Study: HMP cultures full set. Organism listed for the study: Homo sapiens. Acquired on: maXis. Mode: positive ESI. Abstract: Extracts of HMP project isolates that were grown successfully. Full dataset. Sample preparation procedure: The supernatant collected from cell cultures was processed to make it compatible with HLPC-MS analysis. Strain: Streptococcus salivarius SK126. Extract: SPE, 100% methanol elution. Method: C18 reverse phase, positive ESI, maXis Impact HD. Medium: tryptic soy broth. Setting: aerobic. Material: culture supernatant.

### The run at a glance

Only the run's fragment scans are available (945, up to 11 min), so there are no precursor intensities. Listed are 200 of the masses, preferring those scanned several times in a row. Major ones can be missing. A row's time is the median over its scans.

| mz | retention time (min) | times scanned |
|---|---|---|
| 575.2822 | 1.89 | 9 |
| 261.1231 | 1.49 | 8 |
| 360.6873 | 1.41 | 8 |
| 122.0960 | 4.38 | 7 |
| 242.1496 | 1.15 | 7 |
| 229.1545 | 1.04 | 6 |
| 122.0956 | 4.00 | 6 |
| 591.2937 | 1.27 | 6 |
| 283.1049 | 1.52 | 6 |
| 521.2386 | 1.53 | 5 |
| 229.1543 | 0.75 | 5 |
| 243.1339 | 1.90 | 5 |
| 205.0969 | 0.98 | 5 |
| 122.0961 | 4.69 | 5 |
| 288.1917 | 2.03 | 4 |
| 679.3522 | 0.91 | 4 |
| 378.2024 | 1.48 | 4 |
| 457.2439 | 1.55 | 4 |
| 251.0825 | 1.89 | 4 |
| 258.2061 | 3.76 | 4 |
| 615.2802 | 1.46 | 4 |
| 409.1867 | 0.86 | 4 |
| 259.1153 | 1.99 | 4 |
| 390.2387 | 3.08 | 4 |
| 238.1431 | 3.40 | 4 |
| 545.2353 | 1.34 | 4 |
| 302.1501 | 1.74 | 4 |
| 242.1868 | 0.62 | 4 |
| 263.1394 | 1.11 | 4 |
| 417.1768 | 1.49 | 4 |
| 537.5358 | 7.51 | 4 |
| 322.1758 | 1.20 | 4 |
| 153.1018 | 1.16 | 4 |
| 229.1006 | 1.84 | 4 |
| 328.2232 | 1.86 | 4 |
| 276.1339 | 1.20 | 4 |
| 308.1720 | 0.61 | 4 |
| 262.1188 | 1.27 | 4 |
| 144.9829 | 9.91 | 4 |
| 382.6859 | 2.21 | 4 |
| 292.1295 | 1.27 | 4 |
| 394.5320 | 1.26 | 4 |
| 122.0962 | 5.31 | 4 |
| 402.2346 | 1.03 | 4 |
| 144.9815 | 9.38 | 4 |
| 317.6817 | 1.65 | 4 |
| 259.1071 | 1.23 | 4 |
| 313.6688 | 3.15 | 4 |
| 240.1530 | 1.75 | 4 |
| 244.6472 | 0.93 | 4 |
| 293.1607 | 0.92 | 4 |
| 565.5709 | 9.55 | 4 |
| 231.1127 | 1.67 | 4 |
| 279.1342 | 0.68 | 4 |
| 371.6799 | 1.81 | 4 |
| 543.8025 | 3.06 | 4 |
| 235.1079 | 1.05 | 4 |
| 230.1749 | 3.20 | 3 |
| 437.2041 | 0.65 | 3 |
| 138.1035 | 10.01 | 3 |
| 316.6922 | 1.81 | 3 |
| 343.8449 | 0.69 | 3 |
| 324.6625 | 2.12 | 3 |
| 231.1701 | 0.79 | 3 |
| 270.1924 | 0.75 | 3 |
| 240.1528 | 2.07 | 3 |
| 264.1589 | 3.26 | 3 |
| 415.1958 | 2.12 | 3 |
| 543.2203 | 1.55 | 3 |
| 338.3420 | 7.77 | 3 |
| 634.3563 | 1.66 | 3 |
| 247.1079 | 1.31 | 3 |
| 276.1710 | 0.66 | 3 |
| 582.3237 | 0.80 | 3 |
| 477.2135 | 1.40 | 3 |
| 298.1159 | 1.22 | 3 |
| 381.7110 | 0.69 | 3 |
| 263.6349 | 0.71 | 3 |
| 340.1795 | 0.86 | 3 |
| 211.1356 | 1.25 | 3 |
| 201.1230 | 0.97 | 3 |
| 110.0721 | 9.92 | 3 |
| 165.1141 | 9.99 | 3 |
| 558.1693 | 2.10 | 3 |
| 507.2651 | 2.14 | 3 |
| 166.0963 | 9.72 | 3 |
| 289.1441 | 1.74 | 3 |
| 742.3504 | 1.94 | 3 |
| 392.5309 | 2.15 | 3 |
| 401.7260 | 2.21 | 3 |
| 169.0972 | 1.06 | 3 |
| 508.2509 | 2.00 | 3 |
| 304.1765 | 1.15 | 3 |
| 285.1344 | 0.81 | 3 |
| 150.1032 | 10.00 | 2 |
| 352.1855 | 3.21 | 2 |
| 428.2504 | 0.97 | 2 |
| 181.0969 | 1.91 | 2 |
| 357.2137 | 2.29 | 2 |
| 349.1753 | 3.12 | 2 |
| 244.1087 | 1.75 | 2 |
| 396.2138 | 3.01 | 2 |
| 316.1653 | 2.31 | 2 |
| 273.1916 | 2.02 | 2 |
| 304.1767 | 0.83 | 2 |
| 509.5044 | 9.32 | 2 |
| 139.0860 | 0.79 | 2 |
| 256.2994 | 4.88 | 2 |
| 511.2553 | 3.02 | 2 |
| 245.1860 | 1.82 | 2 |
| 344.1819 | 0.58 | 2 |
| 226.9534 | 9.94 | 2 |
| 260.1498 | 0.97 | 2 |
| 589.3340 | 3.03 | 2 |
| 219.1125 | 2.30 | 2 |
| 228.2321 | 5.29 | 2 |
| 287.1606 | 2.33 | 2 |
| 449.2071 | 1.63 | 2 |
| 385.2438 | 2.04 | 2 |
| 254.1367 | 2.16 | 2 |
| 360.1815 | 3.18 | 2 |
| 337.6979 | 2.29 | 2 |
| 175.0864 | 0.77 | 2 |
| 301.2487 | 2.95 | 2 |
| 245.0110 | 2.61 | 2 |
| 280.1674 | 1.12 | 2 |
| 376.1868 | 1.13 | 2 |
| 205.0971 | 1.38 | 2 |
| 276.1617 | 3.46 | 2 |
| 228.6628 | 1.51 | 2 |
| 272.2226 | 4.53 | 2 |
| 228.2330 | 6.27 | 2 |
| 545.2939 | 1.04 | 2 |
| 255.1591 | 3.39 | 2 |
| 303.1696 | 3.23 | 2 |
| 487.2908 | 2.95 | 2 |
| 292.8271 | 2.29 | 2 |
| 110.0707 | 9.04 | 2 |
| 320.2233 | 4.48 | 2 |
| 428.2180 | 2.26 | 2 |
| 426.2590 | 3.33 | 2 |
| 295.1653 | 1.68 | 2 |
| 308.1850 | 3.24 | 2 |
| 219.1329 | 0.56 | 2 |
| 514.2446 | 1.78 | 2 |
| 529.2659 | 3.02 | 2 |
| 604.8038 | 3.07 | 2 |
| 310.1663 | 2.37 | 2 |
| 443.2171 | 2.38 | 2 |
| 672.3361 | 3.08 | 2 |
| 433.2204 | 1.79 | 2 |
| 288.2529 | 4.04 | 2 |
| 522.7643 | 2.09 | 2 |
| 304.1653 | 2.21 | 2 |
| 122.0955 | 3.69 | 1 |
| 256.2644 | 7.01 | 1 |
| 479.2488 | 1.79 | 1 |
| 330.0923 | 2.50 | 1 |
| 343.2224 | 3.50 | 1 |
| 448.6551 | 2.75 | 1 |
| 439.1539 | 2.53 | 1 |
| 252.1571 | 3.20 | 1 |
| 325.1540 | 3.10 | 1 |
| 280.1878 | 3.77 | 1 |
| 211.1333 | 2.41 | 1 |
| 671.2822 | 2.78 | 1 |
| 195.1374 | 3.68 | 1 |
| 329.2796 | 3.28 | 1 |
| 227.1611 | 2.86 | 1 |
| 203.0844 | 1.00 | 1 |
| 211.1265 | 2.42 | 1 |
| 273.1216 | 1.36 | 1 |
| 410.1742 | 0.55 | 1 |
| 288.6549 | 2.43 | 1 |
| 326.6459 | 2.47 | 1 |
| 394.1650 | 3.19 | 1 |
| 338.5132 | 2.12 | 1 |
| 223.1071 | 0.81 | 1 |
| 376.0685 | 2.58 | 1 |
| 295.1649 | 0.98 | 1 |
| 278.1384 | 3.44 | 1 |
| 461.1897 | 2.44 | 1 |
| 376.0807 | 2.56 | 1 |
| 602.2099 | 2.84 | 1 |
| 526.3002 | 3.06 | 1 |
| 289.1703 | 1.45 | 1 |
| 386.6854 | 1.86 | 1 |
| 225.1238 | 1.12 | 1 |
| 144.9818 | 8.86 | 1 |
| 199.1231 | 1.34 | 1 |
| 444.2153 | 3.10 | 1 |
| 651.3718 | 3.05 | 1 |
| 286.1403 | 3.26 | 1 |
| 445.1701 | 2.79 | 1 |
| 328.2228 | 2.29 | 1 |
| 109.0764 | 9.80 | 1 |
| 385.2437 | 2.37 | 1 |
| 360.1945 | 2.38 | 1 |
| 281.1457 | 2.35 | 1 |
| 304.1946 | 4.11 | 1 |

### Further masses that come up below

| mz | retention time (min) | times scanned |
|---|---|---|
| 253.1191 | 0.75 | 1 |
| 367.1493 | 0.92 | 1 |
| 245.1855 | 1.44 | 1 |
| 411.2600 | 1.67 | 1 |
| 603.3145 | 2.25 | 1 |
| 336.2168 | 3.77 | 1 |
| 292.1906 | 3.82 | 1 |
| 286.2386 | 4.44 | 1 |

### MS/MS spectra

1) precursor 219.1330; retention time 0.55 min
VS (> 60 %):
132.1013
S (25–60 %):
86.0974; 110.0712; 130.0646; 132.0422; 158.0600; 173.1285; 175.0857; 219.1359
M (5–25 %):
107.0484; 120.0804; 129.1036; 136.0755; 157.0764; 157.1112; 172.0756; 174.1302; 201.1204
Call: Tentatively Serylleucine, CC(C)CC(NC(=O)C(N)CO)C(=O)O or a related isomer (C9H18N2O4, [M+H]+). Estimated probability 0.60.
Peaks: 173.1285 = C8H17N2O2+; 136.0755 = C8H10NO+; 132.1013 = C6H14NO2+; 130.0646 = C9H8N+; 120.0804 = C8H10N+; 107.0484 = C7H7O+
Ranked candidates for C9H18N2O4 [M+H]+: Serylleucine, CC(C)CC(NC(=O)C(N)CO)C(=O)O: 0.24; Ser-Ile, CCC(C)C(NC(=O)C(N)CO)C(=O)O: 0.05; something else: 0.71

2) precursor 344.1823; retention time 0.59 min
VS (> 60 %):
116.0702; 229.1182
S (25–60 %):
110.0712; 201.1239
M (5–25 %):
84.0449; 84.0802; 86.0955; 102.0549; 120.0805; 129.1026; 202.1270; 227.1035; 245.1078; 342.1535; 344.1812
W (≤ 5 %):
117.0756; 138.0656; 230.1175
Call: Tentatively Val-Glu-Pro, CC(C)C(N)C(=O)NC(CCC(=O)O)C(=O)N1CCCC1C(=O)O or a related isomer (C15H25N3O6, [M+H]+). Estimated probability 0.62.
Peaks: 344.1812 = precursor; 230.1175 = C14H16NO2+; 229.1182 = C10H17N2O4+; 227.1035 = C13H13N3O+•; 201.1239 = C9H17N2O3+; 138.0656 = C6H8N3O+; 129.1026 = C6H13N2O+; 120.0805 = C8H10N+; 116.0702 = C5H10NO2+; 110.0712 = C5H8N3+; 102.0549 = C4H8NO2+; 86.0955 = C5H12N+; 84.0802 = C5H10N+; 84.0449 = C4H6NO+

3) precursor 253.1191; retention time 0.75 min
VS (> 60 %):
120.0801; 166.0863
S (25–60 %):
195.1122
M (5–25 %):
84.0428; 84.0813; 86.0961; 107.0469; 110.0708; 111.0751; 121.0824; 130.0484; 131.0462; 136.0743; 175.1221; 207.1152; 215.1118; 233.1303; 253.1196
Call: Likely Ser-phe, NC(CO)C(=O)NC(Cc1ccccc1)C(=O)O or a close isomer (C12H16N2O4, [M+H]+). Estimated probability 0.75.
Peaks: 253.1196 = precursor; 195.1122 = C10H15N2O2+; 175.1221 = C11H15N2+; 166.0863 = C9H12NO2+; 136.0743 = C8H10NO+; 130.0484 = C5H8NO3+; 120.0801 = C8H10N+; 86.0961 = C5H12N+; 84.0813 = C5H10N+; 84.0428 = C4H6NO+
Ranked candidates for C12H16N2O4 [M+H]+: Ser-phe, NC(CO)C(=O)NC(Cc1ccccc1)C(=O)O: 0.43; something else: 0.57

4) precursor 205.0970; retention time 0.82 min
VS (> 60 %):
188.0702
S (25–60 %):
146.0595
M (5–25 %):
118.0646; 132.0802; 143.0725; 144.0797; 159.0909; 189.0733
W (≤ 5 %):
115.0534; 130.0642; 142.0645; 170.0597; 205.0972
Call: C11H12N2O2, seen as [M+H]+. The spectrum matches Tryptophan, NC(Cc1c[nH]c2ccccc12)C(=O)O (MSI level 2). The spectrum does not separate it from O=C(O)CNCc1c[nH]c2ccccc12.
Peaks: 205.0972 = precursor; 188.0702 = C11H10NO2+; 170.0597 = C11H8NO+; 159.0909 = C10H11N2+; 146.0595 = C9H8NO+; 144.0797 = C10H10N+; 142.0645 = C10H8N+; 132.0802 = C9H10N+; 130.0642 = C9H8N+; 118.0646 = C8H8N+; 115.0534 = C9H7+

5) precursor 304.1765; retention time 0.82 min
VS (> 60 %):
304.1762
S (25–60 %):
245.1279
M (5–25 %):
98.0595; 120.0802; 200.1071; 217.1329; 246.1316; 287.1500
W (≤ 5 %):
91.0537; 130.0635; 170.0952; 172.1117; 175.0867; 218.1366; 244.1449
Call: Likely N=C(N)NCCCC1NC(=O)C(Cc2ccccc2)NC1=O or a close isomer (C15H21N5O2, [M+H]+). Estimated probability 0.75.
Peaks: 304.1762 = precursor; 287.1500 = C15H19N4O2+; 245.1279 = C14H17N2O2+; 244.1449 = C14H18N3O+; 217.1329 = C13H17N2O+; 200.1071 = C13H14NO+; 175.0867 = C10H11N2O+; 172.1117 = C12H14N+; 120.0802 = C8H10N+; 98.0595 = C5H8NO+; 91.0537 = C7H7+

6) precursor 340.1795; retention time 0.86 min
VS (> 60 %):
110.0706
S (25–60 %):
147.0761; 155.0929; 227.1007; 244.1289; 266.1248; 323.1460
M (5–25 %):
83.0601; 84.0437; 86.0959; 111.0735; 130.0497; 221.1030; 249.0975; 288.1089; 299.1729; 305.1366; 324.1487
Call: Likely Alogliptin, Cn1c(=O)cc(N2CCCC(N)C2)n(Cc2ccccc2C#N)c1=O or a close isomer (C18H21N5O2, [M+H]+). A better scan would help confirm this. Estimated probability 0.72.
Peaks: 305.1366 = C18H17N4O+; 244.1289 = C13H16N4O+•; 221.1030 = C10H13N4O2+; 155.0929 = C6H11N4O+; 110.0706 = C5H8N3+; 86.0959 = C5H12N+; 84.0437 = C4H6NO+; 83.0601 = C4H7N2+
Ranked candidates for C18H21N5O2 [M+H]+: Alogliptin, Cn1c(=O)cc(N2CCCC(N)C2)n(Cc2ccccc2C#N)c1=O: 0.44; something else: 0.56

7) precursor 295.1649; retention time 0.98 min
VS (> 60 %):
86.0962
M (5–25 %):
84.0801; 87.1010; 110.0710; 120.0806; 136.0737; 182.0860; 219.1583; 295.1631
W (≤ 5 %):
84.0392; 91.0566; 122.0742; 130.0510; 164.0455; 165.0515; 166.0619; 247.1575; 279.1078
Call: Tentatively H-Leu-Tyr-OH, CC(C)CC(N)C(=O)NC(Cc1ccc(O)cc1)C(=O)O or a related isomer (C15H22N2O4, [M+H]+). Estimated probability 0.58. Likely class: Carboxylic acids and derivatives.
Peaks: 295.1631 = precursor; 120.0806 = C8H10N+; 86.0962 = C5H12N+; 84.0801 = C5H10N+
Ranked candidates for C15H22N2O4 [M+H]+: H-Leu-Tyr-OH, CC(C)CC(N)C(=O)NC(Cc1ccc(O)cc1)C(=O)O: 0.43; Ile-Tyr, CCC(C)C(N)C(=O)NC(Cc1ccc(O)cc1)C(=O)O: 0.08; something else: 0.49

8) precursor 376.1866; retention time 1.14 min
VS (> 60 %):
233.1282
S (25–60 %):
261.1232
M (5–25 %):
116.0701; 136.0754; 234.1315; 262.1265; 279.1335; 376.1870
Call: Likely Pro-Tyr-Pro, O=C(NC(Cc1ccc(O)cc1)C(=O)N1CCCC1C(=O)O)C1CCCN1 or a close isomer (C19H25N3O5, [M+H]+). Estimated probability 0.74.
Peaks: 376.1870 = precursor; 279.1335 = C14H19N2O4+; 261.1232 = C14H17N2O3+; 233.1282 = C13H17N2O2+; 136.0754 = C8H10NO+; 116.0701 = C5H10NO2+

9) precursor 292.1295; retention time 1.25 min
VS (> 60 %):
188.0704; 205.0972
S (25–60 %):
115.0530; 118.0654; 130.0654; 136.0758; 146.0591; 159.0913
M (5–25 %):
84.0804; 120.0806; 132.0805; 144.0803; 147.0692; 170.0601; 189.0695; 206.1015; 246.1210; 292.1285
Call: Likely NC(CO)C(=O)NC(Cc1c[nH]c2ccccc12)C(=O)O or a close isomer (C14H17N3O4, [M+H]+). Estimated probability 0.72. Likely class: Carboxylic acids and derivatives.
Peaks: 292.1285 = precursor; 246.1210 = C13H16N3O2+; 205.0972 = C11H13N2O2+; 188.0704 = C11H10NO2+; 170.0601 = C11H8NO+; 159.0913 = C10H11N2+; 146.0591 = C9H8NO+; 144.0803 = C10H10N+; 136.0758 = C8H10NO+; 132.0805 = C9H10N+; 130.0654 = C9H8N+; 120.0806 = C8H10N+; 118.0654 = C8H8N+; 115.0530 = C9H7+; 84.0804 = C5H10N+

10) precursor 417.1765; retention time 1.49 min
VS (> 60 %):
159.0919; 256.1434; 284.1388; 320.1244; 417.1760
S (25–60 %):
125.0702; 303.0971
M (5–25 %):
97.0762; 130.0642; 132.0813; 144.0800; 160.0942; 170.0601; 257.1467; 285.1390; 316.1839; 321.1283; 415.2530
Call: Likely O=C(O)CC(NC(=O)C(Cc1c[nH]c2ccccc12)NC(=O)C1CCCN1)C(=O)O or a close isomer (C20H24N4O6, [M+H]+). Estimated probability 0.77.
Peaks: 417.1760 = precursor; 303.0971 = C15H15N2O5+; 284.1388 = C16H18N3O2+; 256.1434 = C15H18N3O+; 170.0601 = C11H8NO+; 159.0919 = C10H11N2+; 144.0800 = C10H10N+; 132.0813 = C9H10N+; 130.0642 = C9H8N+; 125.0702 = C6H9N2O+; 97.0762 = C5H9N2+

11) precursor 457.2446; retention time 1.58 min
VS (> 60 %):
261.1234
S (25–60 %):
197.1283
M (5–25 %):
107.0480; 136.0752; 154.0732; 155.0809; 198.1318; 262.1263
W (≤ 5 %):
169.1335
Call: Tentatively Mabetailiamide, CC(C)C1NC(=O)C2CCCN2C(=O)C(Cc2ccc(O)cc2)NC(=O)C2CCCN2C1=O or a related isomer (C24H32N4O5, [M+H]+). Estimated probability 0.60.
Peaks: 261.1234 = C14H17N2O3+; 197.1283 = C10H17N2O2+; 155.0809 = C7H11N2O2+; 136.0752 = C8H10NO+; 107.0480 = C7H7O+

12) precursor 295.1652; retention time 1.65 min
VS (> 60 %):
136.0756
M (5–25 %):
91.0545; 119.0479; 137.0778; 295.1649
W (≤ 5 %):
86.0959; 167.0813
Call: H-Tyr-Leu-OH, CC(C)CC(NC(=O)C(N)Cc1ccc(O)cc1)C(=O)O or a close isomer (C15H22N2O4, [M+H]+). Estimated probability 0.94.
Peaks: 295.1649 = precursor; 136.0756 = C8H10NO+; 119.0479 = C8H7O+; 91.0545 = C7H7+
Ranked candidates for C15H22N2O4 [M+H]+: H-Tyr-Leu-OH, CC(C)CC(NC(=O)C(N)Cc1ccc(O)cc1)C(=O)O: 0.40; H-Tyr-Ile-OH, CCC(C)C(NC(=O)C(N)Cc1ccc(O)cc1)C(=O)O: 0.09; something else: 0.51

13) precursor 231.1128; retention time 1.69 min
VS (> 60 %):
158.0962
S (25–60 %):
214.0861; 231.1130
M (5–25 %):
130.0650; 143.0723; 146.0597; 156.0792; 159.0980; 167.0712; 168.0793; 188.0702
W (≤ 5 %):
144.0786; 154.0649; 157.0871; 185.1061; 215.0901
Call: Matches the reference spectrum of Tetrahydroharman-3-carboxylic acid. Formula C13H14N2O2, ion [M+H]+, structure CC1NC(C(=O)O)Cc2c1[nH]c1ccccc21.
Peaks: 231.1130 = precursor; 214.0861 = C13H12NO2+; 188.0702 = C11H10NO2+; 185.1061 = C12H13N2+; 168.0793 = C12H10N+; 158.0962 = C11H12N+; 156.0792 = C11H10N+; 154.0649 = C11H8N+; 146.0597 = C9H8NO+; 143.0723 = C10H9N+•; 130.0650 = C9H8N+ indolylmethyl (quinolinium)

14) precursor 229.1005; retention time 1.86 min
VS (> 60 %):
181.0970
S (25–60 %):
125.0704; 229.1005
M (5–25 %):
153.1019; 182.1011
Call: Tentatively cyclo(methionylpropyl), CSCCC1NC(=O)C2CCCN2C1=O or a related isomer (C10H16N2O2S, [M+H]+). Estimated probability 0.60.
Peaks: 229.1005 = precursor; 181.0970 = C9H13N2O2+; 153.1019 = C8H13N2O+; 125.0704 = C6H9N2O+

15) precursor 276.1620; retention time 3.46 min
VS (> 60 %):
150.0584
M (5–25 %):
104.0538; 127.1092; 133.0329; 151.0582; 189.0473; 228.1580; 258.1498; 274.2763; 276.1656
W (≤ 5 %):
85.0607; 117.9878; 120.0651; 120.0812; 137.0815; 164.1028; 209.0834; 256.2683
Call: Likely Met-C8:0, CCCCCCCC(=O)NC(CCSC)C(=O)O or a close isomer (C13H25NO3S, [M+H]+). A better scan would help confirm this. Estimated probability 0.70.
Peaks: 258.1498 = C13H24NO2S+; 228.1580 = C12H22NO3+; 151.0582 = C9H11S+; 150.0584 = C5H12NO2S+
Ranked candidates for C13H25NO3S [M+H]+: Met-C8:0, CCCCCCCC(=O)NC(CCSC)C(=O)O: 0.35; something else: 0.65

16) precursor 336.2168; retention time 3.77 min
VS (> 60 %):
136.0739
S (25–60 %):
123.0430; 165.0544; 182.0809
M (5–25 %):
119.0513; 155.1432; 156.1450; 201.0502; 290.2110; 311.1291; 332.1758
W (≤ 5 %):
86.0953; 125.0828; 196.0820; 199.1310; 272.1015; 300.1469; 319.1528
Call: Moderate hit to C10:0 N-Acyl Tyrosine, C(CCCCCCCC)C(=O)NC(Cc1ccc(O)cc1)C(=O)O; C19H29NO4 as [M+H]+. The formula is firmer than the structure.
Peaks: 290.2110 = C18H28NO2+; 182.0809 = C9H12NO3+; 165.0544 = C9H9O3+; 155.1432 = C10H19O+; 136.0739 = C8H10NO+; 123.0430 = C7H7O2+

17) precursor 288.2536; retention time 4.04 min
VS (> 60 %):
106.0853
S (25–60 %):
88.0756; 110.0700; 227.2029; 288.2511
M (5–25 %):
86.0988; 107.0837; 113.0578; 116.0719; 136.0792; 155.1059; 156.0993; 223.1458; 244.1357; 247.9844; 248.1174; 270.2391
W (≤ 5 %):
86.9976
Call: Tentatively Lauryl diethanolamide, CCCCCCCCCCCC(=O)N(CCO)CCO or a related isomer (C16H33NO3, [M+H]+). Estimated probability 0.61.
Peaks: 288.2511 = precursor; 155.1059 = C9H15O2+; 106.0853 = C4H12NO2+; 88.0756 = C4H10NO+

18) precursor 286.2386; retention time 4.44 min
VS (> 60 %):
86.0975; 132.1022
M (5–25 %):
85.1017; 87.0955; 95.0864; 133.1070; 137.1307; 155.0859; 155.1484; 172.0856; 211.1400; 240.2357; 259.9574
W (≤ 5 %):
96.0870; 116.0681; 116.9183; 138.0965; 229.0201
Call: Tentatively Leu-C10:0, CCCCCCCCCC(=O)NC(CC(C)C)C(=O)O or a related isomer (C16H31NO3, [M+H]+). A better scan would help confirm this. Estimated probability 0.60.
Peaks: 137.1307 = C10H17+; 132.1022 = C6H14NO2+; 85.1017 = C6H13+
Ranked candidates for C16H31NO3 [M+H]+: Leu-C10:0, CCCCCCCCCC(=O)NC(CC(C)C)C(=O)O: 0.39; 2-(decanoylamino)hexanoic acid, CCCCCCCCCC(=O)NC(CCCC)C(=O)O: 0.06; 2-(decanoylamino)-3-methylpentanoic acid, CCCCCCCCCC(=O)NC(C(=O)O)C(C)CC (in silico): 0.04; something else: 0.51

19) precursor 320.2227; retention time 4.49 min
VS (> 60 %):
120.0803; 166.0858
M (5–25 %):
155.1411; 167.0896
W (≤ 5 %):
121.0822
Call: Level 2: Phe-C10:0 | C19H29NO3 | [M+H]+ | CCCCCCCCCC(=O)NC(Cc1ccccc1)C(=O)O.
Peaks: 166.0858 = C9H12NO2+ from *NC(Cc1ccccc1)C(=O)O; 155.1411 = C10H19O+ from *C(=O)CCCCCCCCC; 120.0803 = C8H10N+ phenylalanine immonium

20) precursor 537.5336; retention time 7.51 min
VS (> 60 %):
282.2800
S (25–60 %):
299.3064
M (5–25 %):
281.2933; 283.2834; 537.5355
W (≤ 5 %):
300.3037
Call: Tentatively N-[2-(hexadecanoylamino)ethyl]hexadecanamide, CCCCCCCCCCCCCCCC(=O)NCCNC(=O)CCCCCCCCCCCCCCC or a related isomer (C34H68N2O2, [M+H]+). Estimated probability 0.68.
Peaks: 537.5355 = precursor; 299.3064 = C18H39N2O+; 282.2800 = C18H36NO+; 281.2933 = C18H37N2+

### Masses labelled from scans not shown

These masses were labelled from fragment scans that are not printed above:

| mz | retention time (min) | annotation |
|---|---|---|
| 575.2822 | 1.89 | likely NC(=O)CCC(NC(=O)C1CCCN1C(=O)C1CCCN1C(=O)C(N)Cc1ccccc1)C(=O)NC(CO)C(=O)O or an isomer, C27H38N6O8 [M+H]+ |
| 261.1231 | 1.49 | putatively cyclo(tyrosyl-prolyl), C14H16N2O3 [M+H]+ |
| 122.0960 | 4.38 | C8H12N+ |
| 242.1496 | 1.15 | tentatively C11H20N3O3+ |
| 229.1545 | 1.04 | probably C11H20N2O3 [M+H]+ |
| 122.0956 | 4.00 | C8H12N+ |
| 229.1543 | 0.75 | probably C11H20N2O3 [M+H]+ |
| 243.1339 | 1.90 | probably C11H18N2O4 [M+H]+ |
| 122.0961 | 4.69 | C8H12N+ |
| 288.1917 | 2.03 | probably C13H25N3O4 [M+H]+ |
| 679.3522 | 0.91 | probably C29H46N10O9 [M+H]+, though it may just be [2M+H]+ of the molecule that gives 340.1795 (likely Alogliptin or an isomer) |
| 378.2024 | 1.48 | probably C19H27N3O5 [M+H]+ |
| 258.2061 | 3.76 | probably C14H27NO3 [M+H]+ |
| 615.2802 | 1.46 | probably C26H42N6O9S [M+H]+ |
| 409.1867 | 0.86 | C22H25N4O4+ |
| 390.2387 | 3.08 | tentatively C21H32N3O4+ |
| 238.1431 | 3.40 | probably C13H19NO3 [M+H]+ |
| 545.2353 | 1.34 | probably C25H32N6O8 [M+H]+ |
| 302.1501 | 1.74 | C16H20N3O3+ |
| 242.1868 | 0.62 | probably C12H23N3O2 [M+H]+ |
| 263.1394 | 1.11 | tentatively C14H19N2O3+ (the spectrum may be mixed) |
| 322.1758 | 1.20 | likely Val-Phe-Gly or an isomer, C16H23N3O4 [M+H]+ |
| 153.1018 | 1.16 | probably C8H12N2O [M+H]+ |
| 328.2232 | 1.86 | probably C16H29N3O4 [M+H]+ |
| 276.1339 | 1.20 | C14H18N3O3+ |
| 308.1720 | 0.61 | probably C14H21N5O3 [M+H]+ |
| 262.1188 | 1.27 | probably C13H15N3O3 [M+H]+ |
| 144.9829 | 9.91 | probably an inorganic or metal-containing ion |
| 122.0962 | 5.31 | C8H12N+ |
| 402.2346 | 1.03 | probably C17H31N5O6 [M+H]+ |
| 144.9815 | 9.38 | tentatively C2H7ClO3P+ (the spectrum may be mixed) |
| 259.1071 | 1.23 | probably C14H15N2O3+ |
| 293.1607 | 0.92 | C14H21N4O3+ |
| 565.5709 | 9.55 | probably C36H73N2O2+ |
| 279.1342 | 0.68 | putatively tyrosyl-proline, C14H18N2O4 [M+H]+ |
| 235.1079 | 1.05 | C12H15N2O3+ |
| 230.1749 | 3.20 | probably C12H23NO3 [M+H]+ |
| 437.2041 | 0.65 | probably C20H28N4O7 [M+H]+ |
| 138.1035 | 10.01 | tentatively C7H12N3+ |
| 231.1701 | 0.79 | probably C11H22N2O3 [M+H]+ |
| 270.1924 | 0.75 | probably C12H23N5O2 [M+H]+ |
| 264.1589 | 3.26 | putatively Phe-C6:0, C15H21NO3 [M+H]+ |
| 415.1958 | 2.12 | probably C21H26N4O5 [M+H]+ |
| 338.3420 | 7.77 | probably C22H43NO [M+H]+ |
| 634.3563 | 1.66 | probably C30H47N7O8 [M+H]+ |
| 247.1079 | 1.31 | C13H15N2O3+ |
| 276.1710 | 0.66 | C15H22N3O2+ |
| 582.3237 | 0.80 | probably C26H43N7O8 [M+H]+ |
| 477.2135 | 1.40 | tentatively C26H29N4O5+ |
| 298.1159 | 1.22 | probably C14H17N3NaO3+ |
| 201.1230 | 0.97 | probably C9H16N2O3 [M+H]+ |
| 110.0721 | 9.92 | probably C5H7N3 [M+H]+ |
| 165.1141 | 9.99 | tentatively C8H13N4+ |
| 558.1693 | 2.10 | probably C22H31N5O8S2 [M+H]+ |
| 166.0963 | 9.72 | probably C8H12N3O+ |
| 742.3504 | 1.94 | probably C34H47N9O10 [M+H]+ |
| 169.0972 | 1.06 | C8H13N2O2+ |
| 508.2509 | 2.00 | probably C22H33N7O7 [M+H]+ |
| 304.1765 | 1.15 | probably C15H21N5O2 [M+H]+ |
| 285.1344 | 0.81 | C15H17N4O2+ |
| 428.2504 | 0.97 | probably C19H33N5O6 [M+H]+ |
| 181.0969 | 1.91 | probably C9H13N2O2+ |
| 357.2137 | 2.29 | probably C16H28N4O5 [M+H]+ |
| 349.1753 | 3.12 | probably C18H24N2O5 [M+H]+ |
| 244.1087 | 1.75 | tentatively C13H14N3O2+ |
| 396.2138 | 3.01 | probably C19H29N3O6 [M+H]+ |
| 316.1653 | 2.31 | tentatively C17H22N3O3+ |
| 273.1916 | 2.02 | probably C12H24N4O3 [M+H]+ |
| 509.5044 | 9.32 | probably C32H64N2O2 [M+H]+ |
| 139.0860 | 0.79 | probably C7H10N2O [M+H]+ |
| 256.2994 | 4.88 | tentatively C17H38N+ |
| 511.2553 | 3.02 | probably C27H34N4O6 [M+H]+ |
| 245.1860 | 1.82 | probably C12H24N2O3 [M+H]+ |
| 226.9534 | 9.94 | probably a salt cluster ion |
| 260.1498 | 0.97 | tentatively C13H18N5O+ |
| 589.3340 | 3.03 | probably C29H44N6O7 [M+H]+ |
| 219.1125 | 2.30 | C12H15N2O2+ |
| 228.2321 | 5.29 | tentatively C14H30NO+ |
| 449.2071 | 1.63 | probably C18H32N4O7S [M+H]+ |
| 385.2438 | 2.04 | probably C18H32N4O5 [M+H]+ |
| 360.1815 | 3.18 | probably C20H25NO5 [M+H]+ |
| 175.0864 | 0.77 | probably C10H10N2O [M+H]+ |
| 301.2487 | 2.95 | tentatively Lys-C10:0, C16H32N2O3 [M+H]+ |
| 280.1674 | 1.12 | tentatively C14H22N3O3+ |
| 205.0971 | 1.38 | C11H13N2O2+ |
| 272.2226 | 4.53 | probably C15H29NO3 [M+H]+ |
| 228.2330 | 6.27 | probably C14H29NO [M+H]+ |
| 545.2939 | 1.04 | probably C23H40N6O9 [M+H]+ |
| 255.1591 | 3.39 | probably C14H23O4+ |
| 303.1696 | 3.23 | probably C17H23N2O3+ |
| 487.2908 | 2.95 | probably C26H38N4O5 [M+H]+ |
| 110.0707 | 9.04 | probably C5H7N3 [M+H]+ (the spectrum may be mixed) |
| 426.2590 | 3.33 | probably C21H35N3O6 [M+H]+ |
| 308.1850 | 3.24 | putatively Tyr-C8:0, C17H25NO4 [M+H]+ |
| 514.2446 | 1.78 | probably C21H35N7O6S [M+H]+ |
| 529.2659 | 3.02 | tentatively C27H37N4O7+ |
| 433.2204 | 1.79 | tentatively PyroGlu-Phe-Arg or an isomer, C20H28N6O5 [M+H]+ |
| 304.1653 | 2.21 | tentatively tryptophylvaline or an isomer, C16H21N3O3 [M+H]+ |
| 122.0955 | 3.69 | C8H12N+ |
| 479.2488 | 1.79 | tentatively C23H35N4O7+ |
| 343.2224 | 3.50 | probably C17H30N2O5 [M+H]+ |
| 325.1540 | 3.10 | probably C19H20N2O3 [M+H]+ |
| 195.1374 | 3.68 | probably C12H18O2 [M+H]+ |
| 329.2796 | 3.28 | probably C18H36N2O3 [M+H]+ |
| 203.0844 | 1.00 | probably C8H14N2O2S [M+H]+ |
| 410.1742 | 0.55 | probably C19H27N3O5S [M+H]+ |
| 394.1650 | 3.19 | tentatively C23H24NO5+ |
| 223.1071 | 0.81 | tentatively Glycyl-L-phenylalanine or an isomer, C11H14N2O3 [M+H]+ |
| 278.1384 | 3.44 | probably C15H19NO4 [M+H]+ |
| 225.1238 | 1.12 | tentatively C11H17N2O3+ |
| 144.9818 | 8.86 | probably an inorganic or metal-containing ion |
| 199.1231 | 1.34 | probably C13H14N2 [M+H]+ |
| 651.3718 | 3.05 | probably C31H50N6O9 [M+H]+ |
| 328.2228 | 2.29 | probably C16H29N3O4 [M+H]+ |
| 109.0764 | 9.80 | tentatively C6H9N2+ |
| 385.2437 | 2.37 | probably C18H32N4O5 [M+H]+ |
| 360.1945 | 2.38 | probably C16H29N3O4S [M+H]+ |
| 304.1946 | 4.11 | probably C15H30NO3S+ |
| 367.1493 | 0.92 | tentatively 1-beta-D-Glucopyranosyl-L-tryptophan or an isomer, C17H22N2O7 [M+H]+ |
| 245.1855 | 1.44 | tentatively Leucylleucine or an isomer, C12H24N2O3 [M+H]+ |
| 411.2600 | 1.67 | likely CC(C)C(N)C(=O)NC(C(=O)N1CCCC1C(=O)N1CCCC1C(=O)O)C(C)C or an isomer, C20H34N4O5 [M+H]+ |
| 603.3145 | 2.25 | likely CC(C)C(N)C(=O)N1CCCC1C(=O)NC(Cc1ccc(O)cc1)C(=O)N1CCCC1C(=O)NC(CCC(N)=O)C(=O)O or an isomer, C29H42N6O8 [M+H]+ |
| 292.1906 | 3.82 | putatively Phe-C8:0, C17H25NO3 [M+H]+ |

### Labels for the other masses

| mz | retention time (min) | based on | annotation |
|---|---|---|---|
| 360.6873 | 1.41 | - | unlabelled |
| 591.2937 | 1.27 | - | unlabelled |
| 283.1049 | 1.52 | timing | probably [M+Na]+ of the molecule that gives 261.1231 (putatively cyclo(tyrosyl-prolyl)) |
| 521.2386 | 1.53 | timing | probably [2M+H]+ of the molecule that gives 261.1231 (putatively cyclo(tyrosyl-prolyl)) |
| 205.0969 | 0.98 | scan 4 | putatively Tryptophan or an isomer, C11H12N2O2 [M+H]+ |
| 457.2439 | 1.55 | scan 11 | tentatively Mabetailiamide or an isomer, C24H32N4O5 [M+H]+ |
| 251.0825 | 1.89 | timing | probably [M+Na]+ of the molecule that gives 229.1006 (tentatively cyclo(methionylpropyl) or an isomer) |
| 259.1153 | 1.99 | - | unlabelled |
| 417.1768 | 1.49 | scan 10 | likely O=C(O)CC(NC(=O)C(Cc1c[nH]c2ccccc12)NC(=O)C1CCCN1)C(=O)O or an isomer, C20H24N4O6 [M+H]+ |
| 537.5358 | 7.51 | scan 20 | tentatively N-[2-(hexadecanoylamino)ethyl]hexadecanamide or an isomer, C34H68N2O2 [M+H]+, usually a lab contaminant |
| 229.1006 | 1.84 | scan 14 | tentatively cyclo(methionylpropyl) or an isomer, C10H16N2O2S [M+H]+ |
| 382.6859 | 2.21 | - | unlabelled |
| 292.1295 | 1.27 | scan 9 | likely NC(CO)C(=O)NC(Cc1c[nH]c2ccccc12)C(=O)O or an isomer, C14H17N3O4 [M+H]+ |
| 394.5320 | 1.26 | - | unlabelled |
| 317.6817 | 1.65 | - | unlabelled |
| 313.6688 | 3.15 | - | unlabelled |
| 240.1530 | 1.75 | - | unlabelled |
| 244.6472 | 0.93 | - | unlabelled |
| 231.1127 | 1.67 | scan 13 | putatively Tetrahydroharman-3-carboxylic acid, C13H14N2O2 [M+H]+ |
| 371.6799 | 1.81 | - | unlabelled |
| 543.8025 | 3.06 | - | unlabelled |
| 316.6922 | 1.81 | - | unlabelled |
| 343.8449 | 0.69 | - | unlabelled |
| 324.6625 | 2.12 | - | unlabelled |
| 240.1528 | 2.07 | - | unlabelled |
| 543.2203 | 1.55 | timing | probably [2M+Na]+ of the molecule that gives 261.1231 (putatively cyclo(tyrosyl-prolyl)) |
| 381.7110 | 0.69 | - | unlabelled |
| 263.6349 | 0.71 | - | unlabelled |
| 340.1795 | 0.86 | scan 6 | likely Alogliptin or an isomer, C18H21N5O2 [M+H]+ |
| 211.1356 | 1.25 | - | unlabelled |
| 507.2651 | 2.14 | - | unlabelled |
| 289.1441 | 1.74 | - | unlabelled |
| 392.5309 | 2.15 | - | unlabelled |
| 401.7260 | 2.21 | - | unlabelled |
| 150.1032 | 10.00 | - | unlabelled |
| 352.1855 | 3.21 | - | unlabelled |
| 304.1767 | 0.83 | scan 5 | likely N=C(N)NCCCC1NC(=O)C(Cc2ccccc2)NC1=O or an isomer, C15H21N5O2 [M+H]+ |
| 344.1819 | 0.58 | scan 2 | tentatively Val-Glu-Pro or an isomer, C15H25N3O6 [M+H]+ |
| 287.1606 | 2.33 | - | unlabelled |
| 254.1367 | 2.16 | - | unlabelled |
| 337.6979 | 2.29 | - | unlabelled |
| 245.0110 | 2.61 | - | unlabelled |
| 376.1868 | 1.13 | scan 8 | likely Pro-Tyr-Pro or an isomer, C19H25N3O5 [M+H]+ |
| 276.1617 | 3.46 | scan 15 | likely Met-C8:0 or an isomer, C13H25NO3S [M+H]+ |
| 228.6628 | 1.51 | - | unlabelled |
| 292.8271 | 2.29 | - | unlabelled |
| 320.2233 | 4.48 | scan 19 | putatively Phe-C10:0, C19H29NO3 [M+H]+ |
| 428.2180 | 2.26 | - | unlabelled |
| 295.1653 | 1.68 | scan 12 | H-Tyr-Leu-OH or an isomer, C15H22N2O4 [M+H]+ |
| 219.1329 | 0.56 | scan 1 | tentatively Serylleucine or an isomer, C9H18N2O4 [M+H]+ |
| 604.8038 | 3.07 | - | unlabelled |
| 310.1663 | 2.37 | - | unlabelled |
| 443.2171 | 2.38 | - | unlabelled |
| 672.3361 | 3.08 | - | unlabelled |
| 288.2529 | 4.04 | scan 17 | tentatively Lauryl diethanolamide or an isomer, C16H33NO3 [M+H]+, usually a lab contaminant |
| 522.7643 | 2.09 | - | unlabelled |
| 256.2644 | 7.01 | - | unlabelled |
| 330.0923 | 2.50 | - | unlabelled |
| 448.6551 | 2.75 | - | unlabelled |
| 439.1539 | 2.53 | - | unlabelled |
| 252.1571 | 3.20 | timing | probably [M+Na]+ of the molecule that gives 230.1749 (C12H23NO3) |
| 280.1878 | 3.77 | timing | probably [M+Na]+ of the molecule that gives 258.2061 (C14H27NO3) |
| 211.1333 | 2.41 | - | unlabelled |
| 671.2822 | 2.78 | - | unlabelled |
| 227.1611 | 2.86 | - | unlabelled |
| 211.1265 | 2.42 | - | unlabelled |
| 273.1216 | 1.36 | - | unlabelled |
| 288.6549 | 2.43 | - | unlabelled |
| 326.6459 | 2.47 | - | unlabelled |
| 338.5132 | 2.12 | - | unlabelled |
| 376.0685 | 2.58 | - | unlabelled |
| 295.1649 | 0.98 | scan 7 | tentatively H-Leu-Tyr-OH or an isomer, C15H22N2O4 [M+H]+ |
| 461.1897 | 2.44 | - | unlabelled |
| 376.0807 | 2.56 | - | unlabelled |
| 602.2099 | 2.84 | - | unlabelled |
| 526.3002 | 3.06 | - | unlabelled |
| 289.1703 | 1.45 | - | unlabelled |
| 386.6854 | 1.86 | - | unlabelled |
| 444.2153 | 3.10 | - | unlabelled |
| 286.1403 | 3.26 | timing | probably [M+Na]+ of the molecule that gives 264.1589 (putatively Phe-C6:0) |
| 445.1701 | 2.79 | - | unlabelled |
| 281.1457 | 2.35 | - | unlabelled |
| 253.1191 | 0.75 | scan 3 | likely Ser-phe or an isomer, C12H16N2O4 [M+H]+ |
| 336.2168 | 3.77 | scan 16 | tentatively C10:0 N-Acyl Tyrosine or an isomer, C19H29NO4 [M+H]+ |
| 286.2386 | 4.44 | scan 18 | tentatively Leu-C10:0 or an isomer, C16H31NO3 [M+H]+ |

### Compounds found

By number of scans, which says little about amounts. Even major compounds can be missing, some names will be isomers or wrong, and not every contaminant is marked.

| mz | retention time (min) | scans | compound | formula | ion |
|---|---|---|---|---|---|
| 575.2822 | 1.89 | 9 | likely NC(=O)CCC(NC(=O)C1CCCN1C(=O)C1CCCN1C(=O)C(N)Cc1ccccc1)C(=O)NC(CO)C(=O)O or an isomer | C27H38N6O8 | [M+H]+ |
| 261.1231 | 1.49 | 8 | putatively cyclo(tyrosyl-prolyl) | C14H16N2O3 | [M+H]+ |
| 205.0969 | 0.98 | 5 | putatively Tryptophan or an isomer | C11H12N2O2 | [M+H]+ |
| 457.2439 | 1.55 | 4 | tentatively Mabetailiamide or an isomer | C24H32N4O5 | [M+H]+ |
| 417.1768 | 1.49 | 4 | likely O=C(O)CC(NC(=O)C(Cc1c[nH]c2ccccc12)NC(=O)C1CCCN1)C(=O)O or an isomer | C20H24N4O6 | [M+H]+ |
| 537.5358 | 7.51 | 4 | tentatively N-[2-(hexadecanoylamino)ethyl]hexadecanamide or an isomer, usually a lab contaminant | C34H68N2O2 | [M+H]+ |
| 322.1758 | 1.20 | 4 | likely Val-Phe-Gly or an isomer | C16H23N3O4 | [M+H]+ |
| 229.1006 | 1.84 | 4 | tentatively cyclo(methionylpropyl) or an isomer | C10H16N2O2S | [M+H]+ |
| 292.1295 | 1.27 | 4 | likely NC(CO)C(=O)NC(Cc1c[nH]c2ccccc12)C(=O)O or an isomer | C14H17N3O4 | [M+H]+ |
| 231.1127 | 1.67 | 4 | putatively Tetrahydroharman-3-carboxylic acid | C13H14N2O2 | [M+H]+ |
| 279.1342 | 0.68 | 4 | putatively tyrosyl-proline | C14H18N2O4 | [M+H]+ |
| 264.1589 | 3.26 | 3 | putatively Phe-C6:0 | C15H21NO3 | [M+H]+ |
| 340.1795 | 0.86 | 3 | likely Alogliptin or an isomer | C18H21N5O2 | [M+H]+ |
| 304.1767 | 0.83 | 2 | likely N=C(N)NCCCC1NC(=O)C(Cc2ccccc2)NC1=O or an isomer | C15H21N5O2 | [M+H]+ |
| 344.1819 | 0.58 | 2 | tentatively Val-Glu-Pro or an isomer | C15H25N3O6 | [M+H]+ |
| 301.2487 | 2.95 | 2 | tentatively Lys-C10:0 | C16H32N2O3 | [M+H]+ |
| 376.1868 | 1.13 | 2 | likely Pro-Tyr-Pro or an isomer | C19H25N3O5 | [M+H]+ |
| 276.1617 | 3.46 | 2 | likely Met-C8:0 or an isomer | C13H25NO3S | [M+H]+ |
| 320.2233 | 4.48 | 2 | putatively Phe-C10:0 | C19H29NO3 | [M+H]+ |
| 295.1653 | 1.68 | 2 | H-Tyr-Leu-OH or an isomer | C15H22N2O4 | [M+H]+ |
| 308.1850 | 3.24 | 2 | putatively Tyr-C8:0 | C17H25NO4 | [M+H]+ |
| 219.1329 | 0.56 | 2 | tentatively Serylleucine or an isomer | C9H18N2O4 | [M+H]+ |
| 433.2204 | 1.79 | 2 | tentatively PyroGlu-Phe-Arg or an isomer | C20H28N6O5 | [M+H]+ |
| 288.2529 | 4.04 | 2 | tentatively Lauryl diethanolamide or an isomer, usually a lab contaminant | C16H33NO3 | [M+H]+ |
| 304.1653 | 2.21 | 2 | tentatively tryptophylvaline or an isomer | C16H21N3O3 | [M+H]+ |
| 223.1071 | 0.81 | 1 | tentatively Glycyl-L-phenylalanine or an isomer | C11H14N2O3 | [M+H]+ |
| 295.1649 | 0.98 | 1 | tentatively H-Leu-Tyr-OH or an isomer | C15H22N2O4 | [M+H]+ |
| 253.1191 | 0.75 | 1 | likely Ser-phe or an isomer | C12H16N2O4 | [M+H]+ |
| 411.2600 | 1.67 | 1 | likely CC(C)C(N)C(=O)NC(C(=O)N1CCCC1C(=O)N1CCCC1C(=O)O)C(C)C or an isomer | C20H34N4O5 | [M+H]+ |
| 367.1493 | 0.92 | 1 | tentatively 1-beta-D-Glucopyranosyl-L-tryptophan or an isomer | C17H22N2O7 | [M+H]+ |
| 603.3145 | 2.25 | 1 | likely CC(C)C(N)C(=O)N1CCCC1C(=O)NC(Cc1ccc(O)cc1)C(=O)N1CCCC1C(=O)NC(CCC(N)=O)C(=O)O or an isomer | C29H42N6O8 | [M+H]+ |
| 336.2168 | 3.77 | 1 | tentatively C10:0 N-Acyl Tyrosine or an isomer | C19H29NO4 | [M+H]+ |
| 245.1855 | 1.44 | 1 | tentatively Leucylleucine or an isomer | C12H24N2O3 | [M+H]+ |
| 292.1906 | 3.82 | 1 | putatively Phe-C8:0 | C17H25NO3 | [M+H]+ |
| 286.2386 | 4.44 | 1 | tentatively Leu-C10:0 or an isomer | C16H31NO3 | [M+H]+ |